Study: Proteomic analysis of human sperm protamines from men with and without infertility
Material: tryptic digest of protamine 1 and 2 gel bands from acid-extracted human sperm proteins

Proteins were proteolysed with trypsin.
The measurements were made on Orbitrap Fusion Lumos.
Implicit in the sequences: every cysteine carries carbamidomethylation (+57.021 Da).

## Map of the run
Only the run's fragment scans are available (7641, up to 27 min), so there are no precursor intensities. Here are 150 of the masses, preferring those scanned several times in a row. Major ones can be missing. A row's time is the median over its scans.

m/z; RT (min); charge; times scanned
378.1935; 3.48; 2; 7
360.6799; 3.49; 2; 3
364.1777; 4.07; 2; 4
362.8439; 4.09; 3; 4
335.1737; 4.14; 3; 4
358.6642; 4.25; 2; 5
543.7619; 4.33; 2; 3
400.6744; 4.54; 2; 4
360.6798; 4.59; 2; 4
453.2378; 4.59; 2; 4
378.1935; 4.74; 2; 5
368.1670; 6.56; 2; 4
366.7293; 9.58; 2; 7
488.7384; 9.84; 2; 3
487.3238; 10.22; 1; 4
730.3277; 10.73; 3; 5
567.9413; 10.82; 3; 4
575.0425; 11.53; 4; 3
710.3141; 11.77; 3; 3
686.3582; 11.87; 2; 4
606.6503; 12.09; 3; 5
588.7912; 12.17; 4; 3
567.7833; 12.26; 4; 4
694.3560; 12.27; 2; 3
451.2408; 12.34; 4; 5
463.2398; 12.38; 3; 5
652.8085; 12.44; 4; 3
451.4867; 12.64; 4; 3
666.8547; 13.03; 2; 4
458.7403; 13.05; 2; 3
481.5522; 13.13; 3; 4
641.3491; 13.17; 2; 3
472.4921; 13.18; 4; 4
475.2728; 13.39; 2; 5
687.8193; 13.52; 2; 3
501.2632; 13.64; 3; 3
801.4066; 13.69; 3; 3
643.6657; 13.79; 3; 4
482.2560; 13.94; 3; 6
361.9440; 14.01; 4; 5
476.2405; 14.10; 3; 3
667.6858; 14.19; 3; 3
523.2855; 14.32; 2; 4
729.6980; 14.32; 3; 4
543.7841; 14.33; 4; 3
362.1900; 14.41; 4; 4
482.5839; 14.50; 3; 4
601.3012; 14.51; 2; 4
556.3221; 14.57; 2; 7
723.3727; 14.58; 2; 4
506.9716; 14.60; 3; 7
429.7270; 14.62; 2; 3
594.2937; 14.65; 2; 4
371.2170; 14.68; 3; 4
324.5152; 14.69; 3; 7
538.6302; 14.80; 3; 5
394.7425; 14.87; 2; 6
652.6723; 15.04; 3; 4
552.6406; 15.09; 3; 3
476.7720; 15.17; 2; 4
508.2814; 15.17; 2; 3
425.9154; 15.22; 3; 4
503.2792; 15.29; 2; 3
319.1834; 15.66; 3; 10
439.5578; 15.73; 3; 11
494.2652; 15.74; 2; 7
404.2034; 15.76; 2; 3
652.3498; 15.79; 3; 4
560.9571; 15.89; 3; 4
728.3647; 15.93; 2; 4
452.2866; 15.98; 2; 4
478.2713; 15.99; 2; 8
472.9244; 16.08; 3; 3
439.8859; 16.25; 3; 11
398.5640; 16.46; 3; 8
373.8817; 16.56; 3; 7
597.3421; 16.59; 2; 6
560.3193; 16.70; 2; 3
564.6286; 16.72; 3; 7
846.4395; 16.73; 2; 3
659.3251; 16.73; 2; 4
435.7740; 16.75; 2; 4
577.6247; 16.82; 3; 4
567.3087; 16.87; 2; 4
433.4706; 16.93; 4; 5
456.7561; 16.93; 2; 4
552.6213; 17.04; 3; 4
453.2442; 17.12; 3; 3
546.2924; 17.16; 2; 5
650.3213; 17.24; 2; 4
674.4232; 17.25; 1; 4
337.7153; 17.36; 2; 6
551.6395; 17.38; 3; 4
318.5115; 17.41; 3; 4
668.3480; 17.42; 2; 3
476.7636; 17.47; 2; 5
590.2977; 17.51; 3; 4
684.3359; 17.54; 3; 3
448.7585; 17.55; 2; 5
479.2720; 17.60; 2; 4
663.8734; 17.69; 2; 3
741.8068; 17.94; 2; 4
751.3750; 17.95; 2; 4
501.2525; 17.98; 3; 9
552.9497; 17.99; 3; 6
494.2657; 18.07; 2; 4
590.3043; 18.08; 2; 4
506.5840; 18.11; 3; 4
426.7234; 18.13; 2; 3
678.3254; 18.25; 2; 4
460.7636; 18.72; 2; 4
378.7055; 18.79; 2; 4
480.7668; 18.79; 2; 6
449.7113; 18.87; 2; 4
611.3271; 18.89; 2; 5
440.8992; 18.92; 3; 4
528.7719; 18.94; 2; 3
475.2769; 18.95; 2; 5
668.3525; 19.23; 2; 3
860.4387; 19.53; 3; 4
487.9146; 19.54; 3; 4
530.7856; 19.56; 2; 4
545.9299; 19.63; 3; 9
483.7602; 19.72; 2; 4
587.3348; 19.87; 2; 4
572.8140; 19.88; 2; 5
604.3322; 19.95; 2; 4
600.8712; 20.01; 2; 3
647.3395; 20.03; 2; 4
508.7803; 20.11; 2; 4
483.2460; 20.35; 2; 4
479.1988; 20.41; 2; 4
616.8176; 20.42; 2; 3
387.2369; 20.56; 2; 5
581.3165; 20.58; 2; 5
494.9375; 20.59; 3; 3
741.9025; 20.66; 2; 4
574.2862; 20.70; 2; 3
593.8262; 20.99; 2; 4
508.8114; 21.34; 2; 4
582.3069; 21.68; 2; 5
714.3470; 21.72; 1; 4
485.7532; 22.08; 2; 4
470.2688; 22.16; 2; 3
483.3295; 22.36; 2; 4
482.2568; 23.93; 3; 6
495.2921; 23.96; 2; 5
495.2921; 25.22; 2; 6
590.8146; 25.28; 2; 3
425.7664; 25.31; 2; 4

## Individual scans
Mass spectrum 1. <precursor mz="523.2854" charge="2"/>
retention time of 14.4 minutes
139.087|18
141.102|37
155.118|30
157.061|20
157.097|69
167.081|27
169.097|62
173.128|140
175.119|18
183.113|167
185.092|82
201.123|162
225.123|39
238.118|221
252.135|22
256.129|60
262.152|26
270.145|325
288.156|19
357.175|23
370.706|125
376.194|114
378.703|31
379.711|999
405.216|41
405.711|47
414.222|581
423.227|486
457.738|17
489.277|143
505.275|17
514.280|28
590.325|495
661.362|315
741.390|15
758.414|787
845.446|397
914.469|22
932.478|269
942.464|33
Sequences that fit: {"LSSPATLNSR": 0.99}
Fragment ions: 141.102 internal PA-28, 157.097 internal SP-28, 167.081 internal SP-18, 169.097 internal PA, 173.128 a2, 175.119 y1, 183.113 b2-18, 185.092 internal SP, 201.123 b2, 238.118 internal SPA-18, 256.129 internal SPA, 262.152 y2, 270.145 b3-18, 288.156 b3, 357.175 internal SPAT, 370.706 y7-18^2, 376.194 y3, 379.711 y7^2, 414.222 y8-18^2, 423.227 y8^2, 457.738 y9-18^2, 489.277 y4, 514.280 prec-18^2, 590.325 y5, 661.362 y6, 741.390 y7-17, 758.414 y7, 845.446 y8, 914.469 y9-18, 932.478 y9

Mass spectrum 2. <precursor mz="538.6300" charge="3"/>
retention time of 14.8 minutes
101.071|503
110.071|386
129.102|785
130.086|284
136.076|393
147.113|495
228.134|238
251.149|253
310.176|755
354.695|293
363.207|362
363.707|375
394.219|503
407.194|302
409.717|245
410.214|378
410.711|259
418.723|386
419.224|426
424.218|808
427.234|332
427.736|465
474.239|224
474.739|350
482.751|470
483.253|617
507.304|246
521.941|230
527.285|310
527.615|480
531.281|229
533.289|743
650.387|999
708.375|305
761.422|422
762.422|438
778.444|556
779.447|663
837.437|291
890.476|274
Sequences that fit: {"KQHLGGSQQLLNYK": 0.99}
Fragment ions: 101.071 immonium Q, 110.071 immonium H, 129.102 y1-18, 130.086 y1-17, 136.076 immonium Y, 147.113 y1, 228.134 internal LN, 251.149 internal HL, 310.176 y2, 354.695 b7^2, 394.219 b3, 407.194 y3-17, 409.717 b8-18^2, 418.723 b8^2, 424.218 y3, 474.239 b9-17^2, 482.751 b9^2, 507.304 b4, 650.387 y5, 708.375 b7, 761.422 y6-17, 778.444 y6

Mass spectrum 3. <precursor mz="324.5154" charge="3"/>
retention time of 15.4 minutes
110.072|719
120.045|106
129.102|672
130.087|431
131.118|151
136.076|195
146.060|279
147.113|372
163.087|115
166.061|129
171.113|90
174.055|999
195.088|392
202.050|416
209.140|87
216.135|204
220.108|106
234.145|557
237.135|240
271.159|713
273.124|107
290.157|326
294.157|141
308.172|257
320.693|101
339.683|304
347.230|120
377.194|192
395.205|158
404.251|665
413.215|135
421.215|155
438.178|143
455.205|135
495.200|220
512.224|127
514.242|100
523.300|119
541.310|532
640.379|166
Sequences that fit: {"LW(diox)VHGLSK": 0.90}
Fragment ions: 110.072 immonium H, 129.102 y1-18, 130.087 y1-17, 147.113 y1, 171.113 internal GL, 195.088 internal HG, 209.140 internal VH-28, 216.135 y2-18, 234.145 y2, 237.135 internal VH, 271.159 y5^2, 294.157 internal VHG, 308.172 internal HGL, 320.693 y6^2, 347.230 y3, 395.205 internal HGLS, 404.251 y4, 413.215 b7^2, 421.215 y7-17^2, 455.205 internal W(diox)VH, 512.224 internal W(diox)VHG, 523.300 y5-18, 541.310 y5, 640.379 y6

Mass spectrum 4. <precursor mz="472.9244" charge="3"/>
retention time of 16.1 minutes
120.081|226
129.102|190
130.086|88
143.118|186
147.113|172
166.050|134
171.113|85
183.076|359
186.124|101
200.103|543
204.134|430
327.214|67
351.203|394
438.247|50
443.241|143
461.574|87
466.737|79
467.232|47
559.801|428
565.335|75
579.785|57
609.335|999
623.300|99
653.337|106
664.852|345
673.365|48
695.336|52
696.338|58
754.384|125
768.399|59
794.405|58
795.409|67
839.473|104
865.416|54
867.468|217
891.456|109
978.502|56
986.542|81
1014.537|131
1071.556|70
Sequences that fit: {"AQVARPGGDTIFGK": 0.99}
Fragment ions: 120.081 immonium F, 129.102 y1-18, 130.086 y1-17, 143.118 internal VA-28, 147.113 y1, 171.113 internal VA, 183.076 b2-17, 186.124 y2-18, 200.103 b2, 204.134 y2, 327.214 internal VAR, 351.203 y3, 559.801 y11^2, 565.335 y5, 609.335 y12^2, 664.852 y13-17^2, 673.365 y13^2, 794.405 y8, 891.456 y9

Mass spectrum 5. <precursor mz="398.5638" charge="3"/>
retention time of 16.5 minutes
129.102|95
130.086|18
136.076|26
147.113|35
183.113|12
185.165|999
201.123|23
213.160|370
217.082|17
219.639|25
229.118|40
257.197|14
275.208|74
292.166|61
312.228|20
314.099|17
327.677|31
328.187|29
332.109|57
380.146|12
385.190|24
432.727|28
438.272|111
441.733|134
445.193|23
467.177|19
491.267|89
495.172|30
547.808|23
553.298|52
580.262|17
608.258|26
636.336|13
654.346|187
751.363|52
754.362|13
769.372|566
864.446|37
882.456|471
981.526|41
Sequences that fit: {"VLVLDTDYKK": 0.99}
Fragment ions: 129.102 y1-18, 130.086 y1-17, 136.076 immonium Y, 147.113 y1, 185.165 a2, 201.123 internal LD-28, 213.160 b2, 217.082 internal DT, 219.639 y3^2, 229.118 internal LD, 257.197 y2-18, 275.208 y2, 292.166 internal YK, 312.228 b3, 314.099 internal DTD-18, 327.677 y5^2, 328.187 internal VLD, 332.109 internal DTD, 380.146 internal TDY, 385.190 y6^2, 432.727 y7-18^2, 438.272 y3, 441.733 y7^2, 445.193 internal LDTD, 491.267 y8^2, 495.172 internal DTDY, 547.808 y9^2, 553.298 y4, 636.336 y5-18, 654.346 y5, 751.363 y6-18, 769.372 y6, 864.446 y7-18, 882.456 y7, 981.526 y8

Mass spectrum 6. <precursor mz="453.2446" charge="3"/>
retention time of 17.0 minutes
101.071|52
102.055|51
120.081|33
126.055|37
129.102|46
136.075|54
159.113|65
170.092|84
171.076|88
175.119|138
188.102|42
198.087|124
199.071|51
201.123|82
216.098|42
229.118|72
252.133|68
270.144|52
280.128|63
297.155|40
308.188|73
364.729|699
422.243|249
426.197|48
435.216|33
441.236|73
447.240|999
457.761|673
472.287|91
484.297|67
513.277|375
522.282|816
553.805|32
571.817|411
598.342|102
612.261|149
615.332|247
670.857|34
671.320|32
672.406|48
Sequences that fit: {"QSVEADINGLRR": 0.99}
Fragment ions: 101.071 a1, 102.055 immonium E, 175.119 y1, 188.102 a2, 198.087 b2-18, 199.071 b2-17, 201.123 internal VE-28, 216.098 b2, 229.118 internal VE, 297.155 b3-18, 308.188 y5^2, 364.729 y6^2, 422.243 y7^2, 426.197 b4-18, 447.240 prec-18^3, 457.761 y8^2, 484.297 y4-17, 513.277 y9-18^2, 522.282 y9^2, 571.817 y10^2, 598.342 y5-17, 612.261 b6-18, 615.332 y11^2

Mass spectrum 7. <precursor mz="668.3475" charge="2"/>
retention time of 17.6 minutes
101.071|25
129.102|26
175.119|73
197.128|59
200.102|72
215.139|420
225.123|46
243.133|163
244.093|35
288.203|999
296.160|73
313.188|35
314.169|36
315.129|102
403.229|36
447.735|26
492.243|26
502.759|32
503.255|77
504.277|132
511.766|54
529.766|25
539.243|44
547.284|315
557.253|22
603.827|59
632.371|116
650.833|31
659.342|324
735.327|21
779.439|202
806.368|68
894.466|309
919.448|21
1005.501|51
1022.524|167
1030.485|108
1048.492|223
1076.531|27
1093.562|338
Sequences that fit: {"EIAQDFKTDLR": 0.99}
Fragment ions: 101.071 immonium Q, 175.119 y1, 200.102 internal AQ, 215.139 a2, 225.123 b2-18, 243.133 b2, 244.093 internal QD, 288.203 y2, 296.160 b3-18, 313.188 internal IAQ, 314.169 b3, 315.129 internal AQD, 403.229 y3, 447.735 y7^2, 492.243 internal DFKT, 502.759 y8-18^2, 503.255 y8-17^2, 504.277 y4, 511.766 y8^2, 539.243 b5-18, 547.284 y9^2, 557.253 b5, 603.827 y10^2, 632.371 y5, 659.342 prec-18^2, 779.439 y6, 894.466 y7, 1005.501 y8-17, 1022.524 y8, 1030.485 b9-18, 1048.492 b9, 1076.531 y9-17, 1093.562 y9

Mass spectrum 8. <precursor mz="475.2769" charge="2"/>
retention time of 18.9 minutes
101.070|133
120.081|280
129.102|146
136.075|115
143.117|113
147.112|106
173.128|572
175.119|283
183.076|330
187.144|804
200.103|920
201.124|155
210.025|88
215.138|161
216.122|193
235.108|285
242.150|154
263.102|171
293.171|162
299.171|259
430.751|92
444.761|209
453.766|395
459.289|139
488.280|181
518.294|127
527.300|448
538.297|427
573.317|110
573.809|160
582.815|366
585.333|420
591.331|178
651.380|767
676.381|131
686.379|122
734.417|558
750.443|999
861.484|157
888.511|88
Sequences that fit: {"AQVLSLYR": 0.98}
Fragment ions: 101.070 immonium Q, 136.075 immonium Y, 175.119 y1, 183.076 b2-17, 200.103 b2, 299.171 b3, 430.751 y7-18^2, 538.297 y4, 651.380 y5, 750.443 y6, 861.484 y7-17

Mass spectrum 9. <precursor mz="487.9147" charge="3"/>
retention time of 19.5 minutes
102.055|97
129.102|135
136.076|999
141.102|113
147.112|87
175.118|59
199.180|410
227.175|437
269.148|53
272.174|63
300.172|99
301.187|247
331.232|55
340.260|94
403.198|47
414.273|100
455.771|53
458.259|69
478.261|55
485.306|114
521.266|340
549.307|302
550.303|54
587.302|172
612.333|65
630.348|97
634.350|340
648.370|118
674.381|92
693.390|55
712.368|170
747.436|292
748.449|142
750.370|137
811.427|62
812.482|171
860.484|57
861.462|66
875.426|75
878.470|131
Sequences that fit: {"KSEIEYYAM(ox)LAK": 0.99}
Fragment ions: 102.055 immonium E, 129.102 y1-18, 136.076 immonium Y, 147.112 y1, 331.232 y3, 403.198 internal AM(ox)LA, 414.273 y4-64, 458.259 b4, 478.261 y4, 485.306 y5-64, 549.307 y5, 587.302 b5, 648.370 y6-64, 712.368 y6, 750.370 b6, 811.427 y7-64, 875.426 y7

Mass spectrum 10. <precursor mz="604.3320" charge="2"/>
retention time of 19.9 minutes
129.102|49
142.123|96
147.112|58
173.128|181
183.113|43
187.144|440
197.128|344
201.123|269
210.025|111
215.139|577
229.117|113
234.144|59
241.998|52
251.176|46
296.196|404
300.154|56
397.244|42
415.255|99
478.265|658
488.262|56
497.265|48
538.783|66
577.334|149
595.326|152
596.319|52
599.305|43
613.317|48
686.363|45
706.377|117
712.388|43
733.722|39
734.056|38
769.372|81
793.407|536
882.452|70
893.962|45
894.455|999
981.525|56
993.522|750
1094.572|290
Sequences that fit: {"ITVTSEVPFSK": 0.99}
Fragment ions: 129.102 y1-18, 147.112 y1, 173.128 internal TV-28, 183.113 internal TV-18, 187.144 a2, 197.128 b2-18, 201.123 internal TV, 215.139 b2, 229.117 internal EV, 234.144 y2, 296.196 b3-18, 397.244 b4-18, 415.255 b4, 478.265 y4, 488.262 y9-18^2, 497.265 y9^2, 538.783 y10-18^2, 577.334 y5, 595.326 prec-18^2, 613.317 b6-18, 706.377 y6, 712.388 b7-18, 793.407 y7, 894.455 y8, 993.522 y9, 1094.572 y10

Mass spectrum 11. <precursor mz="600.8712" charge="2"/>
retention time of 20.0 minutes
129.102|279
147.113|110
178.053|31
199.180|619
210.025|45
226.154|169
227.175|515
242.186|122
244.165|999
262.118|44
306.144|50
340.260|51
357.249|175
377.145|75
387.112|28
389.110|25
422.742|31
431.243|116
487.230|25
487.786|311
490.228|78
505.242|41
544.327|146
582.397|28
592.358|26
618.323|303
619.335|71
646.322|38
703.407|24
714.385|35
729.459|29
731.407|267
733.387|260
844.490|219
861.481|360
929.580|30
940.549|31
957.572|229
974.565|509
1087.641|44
Sequences that fit: {"IIIKNFDIPK": 0.99}
Fragment ions: 129.102 y1-18, 147.113 y1, 199.180 a2, 226.154 y2-18, 227.175 b2, 242.186 internal IK, 244.165 y2, 262.118 internal NF, 340.260 b3, 357.249 y3, 377.145 internal NFD, 431.243 y7^2, 487.786 y8^2, 490.228 internal NFDI, 505.242 internal KNFD, 544.327 y9^2, 582.397 b5, 592.358 prec-17^2, 729.459 b6, 733.387 y6, 844.490 b7, 861.481 y7, 929.580 a8, 940.549 b8-17, 957.572 b8, 974.565 y8, 1087.641 y9

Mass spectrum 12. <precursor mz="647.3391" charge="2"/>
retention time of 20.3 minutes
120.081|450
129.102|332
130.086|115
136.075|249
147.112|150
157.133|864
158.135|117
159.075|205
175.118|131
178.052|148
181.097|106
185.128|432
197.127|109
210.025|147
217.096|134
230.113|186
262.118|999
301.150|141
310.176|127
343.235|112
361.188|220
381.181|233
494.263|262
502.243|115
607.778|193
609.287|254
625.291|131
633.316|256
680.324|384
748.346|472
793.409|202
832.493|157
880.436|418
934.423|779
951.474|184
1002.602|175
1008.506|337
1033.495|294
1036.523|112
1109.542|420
Sequences that fit: {"AITGASLADIM(diox)AK": 0.85}
Fragment ions: 129.102 y1-18, 130.086 y1-17, 147.112 y1, 157.133 a2, 158.135 a2 M+1, 185.128 b2, 230.113 internal TGA, 381.181 y3, 494.263 y4, 609.287 y5, 680.324 y6, 793.409 y7, 880.436 y8, 951.474 y9, 1008.506 y10, 1109.542 y11

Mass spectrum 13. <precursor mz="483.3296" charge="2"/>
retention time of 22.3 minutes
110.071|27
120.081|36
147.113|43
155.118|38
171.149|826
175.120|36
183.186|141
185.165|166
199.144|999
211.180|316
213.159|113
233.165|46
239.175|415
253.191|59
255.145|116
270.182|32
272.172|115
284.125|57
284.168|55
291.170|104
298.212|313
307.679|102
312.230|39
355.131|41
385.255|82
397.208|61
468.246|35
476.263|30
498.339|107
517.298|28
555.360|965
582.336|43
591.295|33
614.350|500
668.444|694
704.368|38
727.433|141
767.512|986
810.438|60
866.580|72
Sequences that fit: {"VVVLGLLPR": 0.99}
Fragment ions: 171.149 a2, 175.120 y1, 185.165 internal VL-28, 199.144 b2, 213.159 internal VL, 255.145 y2-17, 270.182 internal VLG, 272.172 y2, 298.212 b3, 312.230 internal VVL, 385.255 y3, 498.339 y4, 555.360 y5, 668.444 y6, 767.512 y7, 866.580 y8

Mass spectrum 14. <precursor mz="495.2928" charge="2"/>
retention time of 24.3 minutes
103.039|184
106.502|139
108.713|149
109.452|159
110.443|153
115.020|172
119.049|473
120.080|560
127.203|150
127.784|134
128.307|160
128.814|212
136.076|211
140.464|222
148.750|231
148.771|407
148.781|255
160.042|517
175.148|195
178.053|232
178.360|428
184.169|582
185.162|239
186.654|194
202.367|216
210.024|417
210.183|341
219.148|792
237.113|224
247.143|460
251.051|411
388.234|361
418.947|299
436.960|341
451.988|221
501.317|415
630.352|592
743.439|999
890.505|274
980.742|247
Sequences that fit: {"VFLENVIR": 0.98}
Fragment ions: 120.080 immonium F, 219.148 a2, 247.143 b2, 501.317 y4, 630.352 y5, 743.439 y6, 890.505 y7

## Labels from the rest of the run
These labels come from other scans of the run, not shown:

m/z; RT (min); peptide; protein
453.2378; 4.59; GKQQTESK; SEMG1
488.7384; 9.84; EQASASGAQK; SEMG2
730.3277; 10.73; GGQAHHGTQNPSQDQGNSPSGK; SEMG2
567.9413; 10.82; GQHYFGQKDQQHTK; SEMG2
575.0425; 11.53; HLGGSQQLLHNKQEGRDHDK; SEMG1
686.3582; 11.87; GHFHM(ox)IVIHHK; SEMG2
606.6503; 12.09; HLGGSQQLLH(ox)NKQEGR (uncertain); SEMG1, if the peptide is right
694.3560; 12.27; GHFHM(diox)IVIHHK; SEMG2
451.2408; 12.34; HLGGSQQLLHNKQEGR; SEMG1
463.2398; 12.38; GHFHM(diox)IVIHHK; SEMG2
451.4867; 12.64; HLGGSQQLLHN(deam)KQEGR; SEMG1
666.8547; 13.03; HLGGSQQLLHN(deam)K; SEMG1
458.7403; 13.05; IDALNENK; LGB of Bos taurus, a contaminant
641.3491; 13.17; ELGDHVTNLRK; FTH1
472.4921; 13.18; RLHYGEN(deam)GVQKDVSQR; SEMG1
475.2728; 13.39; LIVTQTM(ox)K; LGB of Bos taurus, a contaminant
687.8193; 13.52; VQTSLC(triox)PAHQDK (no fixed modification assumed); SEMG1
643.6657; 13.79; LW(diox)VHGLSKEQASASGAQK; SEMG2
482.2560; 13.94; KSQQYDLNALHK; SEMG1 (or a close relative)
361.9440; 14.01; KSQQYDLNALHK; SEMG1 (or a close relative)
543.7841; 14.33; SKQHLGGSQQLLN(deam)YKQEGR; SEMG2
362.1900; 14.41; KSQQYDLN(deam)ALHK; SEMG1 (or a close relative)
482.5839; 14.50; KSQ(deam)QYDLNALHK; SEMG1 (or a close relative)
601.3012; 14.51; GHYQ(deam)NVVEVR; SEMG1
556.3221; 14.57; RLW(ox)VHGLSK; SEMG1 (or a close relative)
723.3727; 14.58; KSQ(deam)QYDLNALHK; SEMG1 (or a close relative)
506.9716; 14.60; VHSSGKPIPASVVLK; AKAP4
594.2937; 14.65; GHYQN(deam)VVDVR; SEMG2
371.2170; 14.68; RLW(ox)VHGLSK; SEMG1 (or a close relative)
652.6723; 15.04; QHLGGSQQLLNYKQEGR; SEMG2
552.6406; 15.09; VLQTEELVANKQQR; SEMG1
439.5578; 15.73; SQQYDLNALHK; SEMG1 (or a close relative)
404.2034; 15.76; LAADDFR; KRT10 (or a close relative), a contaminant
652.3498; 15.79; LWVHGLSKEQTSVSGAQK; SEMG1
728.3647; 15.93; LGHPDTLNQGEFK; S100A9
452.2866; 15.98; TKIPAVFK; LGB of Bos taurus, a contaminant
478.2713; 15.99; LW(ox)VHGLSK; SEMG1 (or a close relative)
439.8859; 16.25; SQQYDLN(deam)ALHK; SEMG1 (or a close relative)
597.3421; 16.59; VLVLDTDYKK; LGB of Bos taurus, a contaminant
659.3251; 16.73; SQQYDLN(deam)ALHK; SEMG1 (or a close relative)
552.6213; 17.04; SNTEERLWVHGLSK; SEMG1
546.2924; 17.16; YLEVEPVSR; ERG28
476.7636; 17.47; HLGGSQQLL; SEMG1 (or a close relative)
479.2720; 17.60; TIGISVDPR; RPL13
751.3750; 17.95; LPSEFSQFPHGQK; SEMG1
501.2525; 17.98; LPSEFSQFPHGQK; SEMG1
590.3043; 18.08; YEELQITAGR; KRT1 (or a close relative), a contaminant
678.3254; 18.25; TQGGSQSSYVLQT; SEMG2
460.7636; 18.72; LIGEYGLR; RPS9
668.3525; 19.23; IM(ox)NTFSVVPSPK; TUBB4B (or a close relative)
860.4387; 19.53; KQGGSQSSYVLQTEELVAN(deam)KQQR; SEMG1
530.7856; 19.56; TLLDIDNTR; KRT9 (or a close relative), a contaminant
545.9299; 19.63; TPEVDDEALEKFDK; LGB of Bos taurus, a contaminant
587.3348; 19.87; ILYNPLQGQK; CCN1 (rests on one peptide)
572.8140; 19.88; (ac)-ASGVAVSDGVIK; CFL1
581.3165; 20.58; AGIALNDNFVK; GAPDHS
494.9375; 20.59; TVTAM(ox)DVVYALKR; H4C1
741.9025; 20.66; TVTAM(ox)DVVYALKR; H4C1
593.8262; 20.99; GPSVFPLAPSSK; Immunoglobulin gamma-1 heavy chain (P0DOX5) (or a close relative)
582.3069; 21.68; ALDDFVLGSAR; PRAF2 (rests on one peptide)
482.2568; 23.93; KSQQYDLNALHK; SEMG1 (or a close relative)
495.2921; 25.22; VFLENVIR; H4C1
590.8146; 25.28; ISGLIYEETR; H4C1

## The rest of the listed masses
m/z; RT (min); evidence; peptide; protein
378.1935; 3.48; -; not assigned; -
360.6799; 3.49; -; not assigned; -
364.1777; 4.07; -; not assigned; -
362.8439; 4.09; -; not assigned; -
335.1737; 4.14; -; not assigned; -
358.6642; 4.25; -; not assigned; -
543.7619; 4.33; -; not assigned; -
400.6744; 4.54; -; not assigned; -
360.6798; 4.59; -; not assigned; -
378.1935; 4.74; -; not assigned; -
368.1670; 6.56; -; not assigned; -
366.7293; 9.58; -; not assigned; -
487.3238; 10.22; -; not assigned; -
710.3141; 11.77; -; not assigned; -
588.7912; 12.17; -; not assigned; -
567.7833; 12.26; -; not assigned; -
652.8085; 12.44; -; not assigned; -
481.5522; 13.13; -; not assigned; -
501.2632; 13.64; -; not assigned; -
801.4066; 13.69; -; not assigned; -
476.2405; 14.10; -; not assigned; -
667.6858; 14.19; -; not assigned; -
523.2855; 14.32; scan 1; LSSPATLNSR; Trypsin (P00761) of Sus scrofa, a contaminant
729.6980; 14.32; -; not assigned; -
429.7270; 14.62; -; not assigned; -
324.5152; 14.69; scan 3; LW(diox)VHGLSK; SEMG1 (or a close relative)
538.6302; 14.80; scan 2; KQHLGGSQQLLNYK; SEMG2
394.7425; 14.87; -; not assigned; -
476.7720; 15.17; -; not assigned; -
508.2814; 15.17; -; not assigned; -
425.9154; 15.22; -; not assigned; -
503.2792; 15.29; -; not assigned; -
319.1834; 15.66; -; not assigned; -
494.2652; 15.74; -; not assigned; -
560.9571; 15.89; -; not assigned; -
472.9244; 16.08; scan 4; AQVARPGGDTIFGK; HINT1
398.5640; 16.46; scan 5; VLVLDTDYKK; LGB of Bos taurus, a contaminant
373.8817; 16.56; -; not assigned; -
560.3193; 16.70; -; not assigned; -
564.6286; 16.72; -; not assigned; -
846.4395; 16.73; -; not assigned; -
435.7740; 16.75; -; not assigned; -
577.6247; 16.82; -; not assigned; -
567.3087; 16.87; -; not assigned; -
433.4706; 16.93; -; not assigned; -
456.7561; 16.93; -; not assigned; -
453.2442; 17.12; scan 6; QSVEADINGLRR; KRT10 (or a close relative), a contaminant
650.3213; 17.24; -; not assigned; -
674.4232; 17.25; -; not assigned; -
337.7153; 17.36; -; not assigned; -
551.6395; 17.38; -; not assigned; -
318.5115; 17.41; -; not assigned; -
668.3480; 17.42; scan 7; EIAQDFKTDLR; H3C1 (or a close relative)
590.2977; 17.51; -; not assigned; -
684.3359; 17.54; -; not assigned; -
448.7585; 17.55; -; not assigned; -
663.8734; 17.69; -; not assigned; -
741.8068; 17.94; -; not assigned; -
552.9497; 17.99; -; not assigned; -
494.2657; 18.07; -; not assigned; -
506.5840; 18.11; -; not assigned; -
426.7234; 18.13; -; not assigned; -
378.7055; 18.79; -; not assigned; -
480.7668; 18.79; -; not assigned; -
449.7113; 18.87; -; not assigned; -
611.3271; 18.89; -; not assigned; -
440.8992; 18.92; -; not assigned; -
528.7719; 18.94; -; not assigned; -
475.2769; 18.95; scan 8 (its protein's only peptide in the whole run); AQVLSLYR; LYRM4 (rests on one peptide)
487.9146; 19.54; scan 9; KSEIEYYAM(ox)LAK; RPL30
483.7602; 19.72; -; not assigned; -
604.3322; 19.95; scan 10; ITVTSEVPFSK; RPL22
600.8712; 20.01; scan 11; IIIKNFDIPK; PIP
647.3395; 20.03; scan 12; AITGASLADIM(diox)AK; RPL24
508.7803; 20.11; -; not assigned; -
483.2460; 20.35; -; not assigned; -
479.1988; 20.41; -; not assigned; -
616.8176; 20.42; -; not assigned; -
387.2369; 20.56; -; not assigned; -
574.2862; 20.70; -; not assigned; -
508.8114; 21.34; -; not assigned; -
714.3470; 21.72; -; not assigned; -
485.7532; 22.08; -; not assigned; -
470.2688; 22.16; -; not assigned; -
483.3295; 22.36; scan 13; VVVLGLLPR; PAFAH1B3
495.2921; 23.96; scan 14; VFLENVIR; H4C1
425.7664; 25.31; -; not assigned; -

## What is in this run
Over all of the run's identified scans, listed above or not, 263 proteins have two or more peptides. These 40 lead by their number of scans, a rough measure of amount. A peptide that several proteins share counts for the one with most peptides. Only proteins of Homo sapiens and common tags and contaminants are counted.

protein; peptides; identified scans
Semenogelin-1 (SEMG1, P04279); 129; 536
Semenogelin-2 (SEMG2, Q02383); 101; 341
Beta-lactoglobulin (LGB, P02754, Bos taurus), a common contaminant; 25; 71
Histone H4 (H4C1, P62805); 16; 70
Histone H2B type 1-A (H2BC1, Q96A08); 21; 59
Trypsin (P00761, Sus scrofa), a common contaminant; 10; 51
A-kinase anchor protein 4 (AKAP4, Q5JQC9); 21; 42
Histone H2A type 1-A (H2AC1, Q96QV6) (or a close relative); 13; 39
Keratin, type I cytoskeletal 10 (KRT10, P13645), a common contaminant; 20; 35
Peptidyl-prolyl cis-trans isomerase B (PPIB, P23284); 15; 34
Protamine-2 (PRM2, P04554); 14; 30
Heat shock-related 70 kDa protein 2 (HSPA2, P54652); 18; 29
Histone H3.1 (H3C1, P68431) (or a close relative); 13; 29
Alpha-lactalbumin (LALBA, P00711, Bos taurus), a common contaminant; 10; 29
Histone H1t (H1-6, P22492); 11; 27
Keratin, type II cytoskeletal 1 (KRT1, P04264), a common contaminant; 15; 24
Albumin (ALB, P02769, Bos taurus), a common contaminant; 14; 24
Peptidyl-prolyl cis-trans isomerase A (PPIA, P62937); 12; 23
Alpha-S2-casein (CSN1S2, P02663, Bos taurus), a common contaminant; 12; 23
Ferritin heavy chain (FTH1, P02794); 9; 20
Keratin, type II cytoskeletal 2 epidermal (KRT2, P35908), a common contaminant; 13; 19
Cathelicidin antimicrobial peptide (CAMP, P49913); 8; 19
Protein S100-A9 (S100A9, P06702); 8; 19
Small ribosomal subunit protein uS4 (RPS9, P46781); 11; 18
A-kinase anchor protein 3 (AKAP3, O75969); 11; 18
Endoplasmic reticulum chaperone BiP (HSPA5, P11021); 11; 18
Small ribosomal subunit protein uS17 (RPS11, P62280); 9; 18
Prolactin-inducible protein (PIP, P12273); 5; 17
Endoplasmin (HSP90B1, P14625); 11; 14
Phosphatidylethanolamine-binding protein 1 (PEBP1, P30086); 9; 14
Clusterin (CLU, P10909); 8; 14
Ferritin, mitochondrial (FTMT, Q8N4E7); 6; 14
Elongation factor 1-alpha 1 (EEF1A1, P68104) (or a close relative); 9; 13
Polyadenylate-binding protein 1 (PABPC1, P11940); 8; 13
Large ribosomal subunit protein eL27 (RPL27, P61353); 7; 13
Protein S100-A8 (S100A8, P05109); 6; 13
Antileukoproteinase (SLPI, P03973); 6; 13
Hypoxia up-regulated protein 1 (HYOU1, Q9Y4L1); 9; 12
Large ribosomal subunit protein eL18 (RPL18, Q07020); 6; 12
Sperm protein associated with the nucleus on the X chromosome C (SPANXC, Q9NY87); 3; 12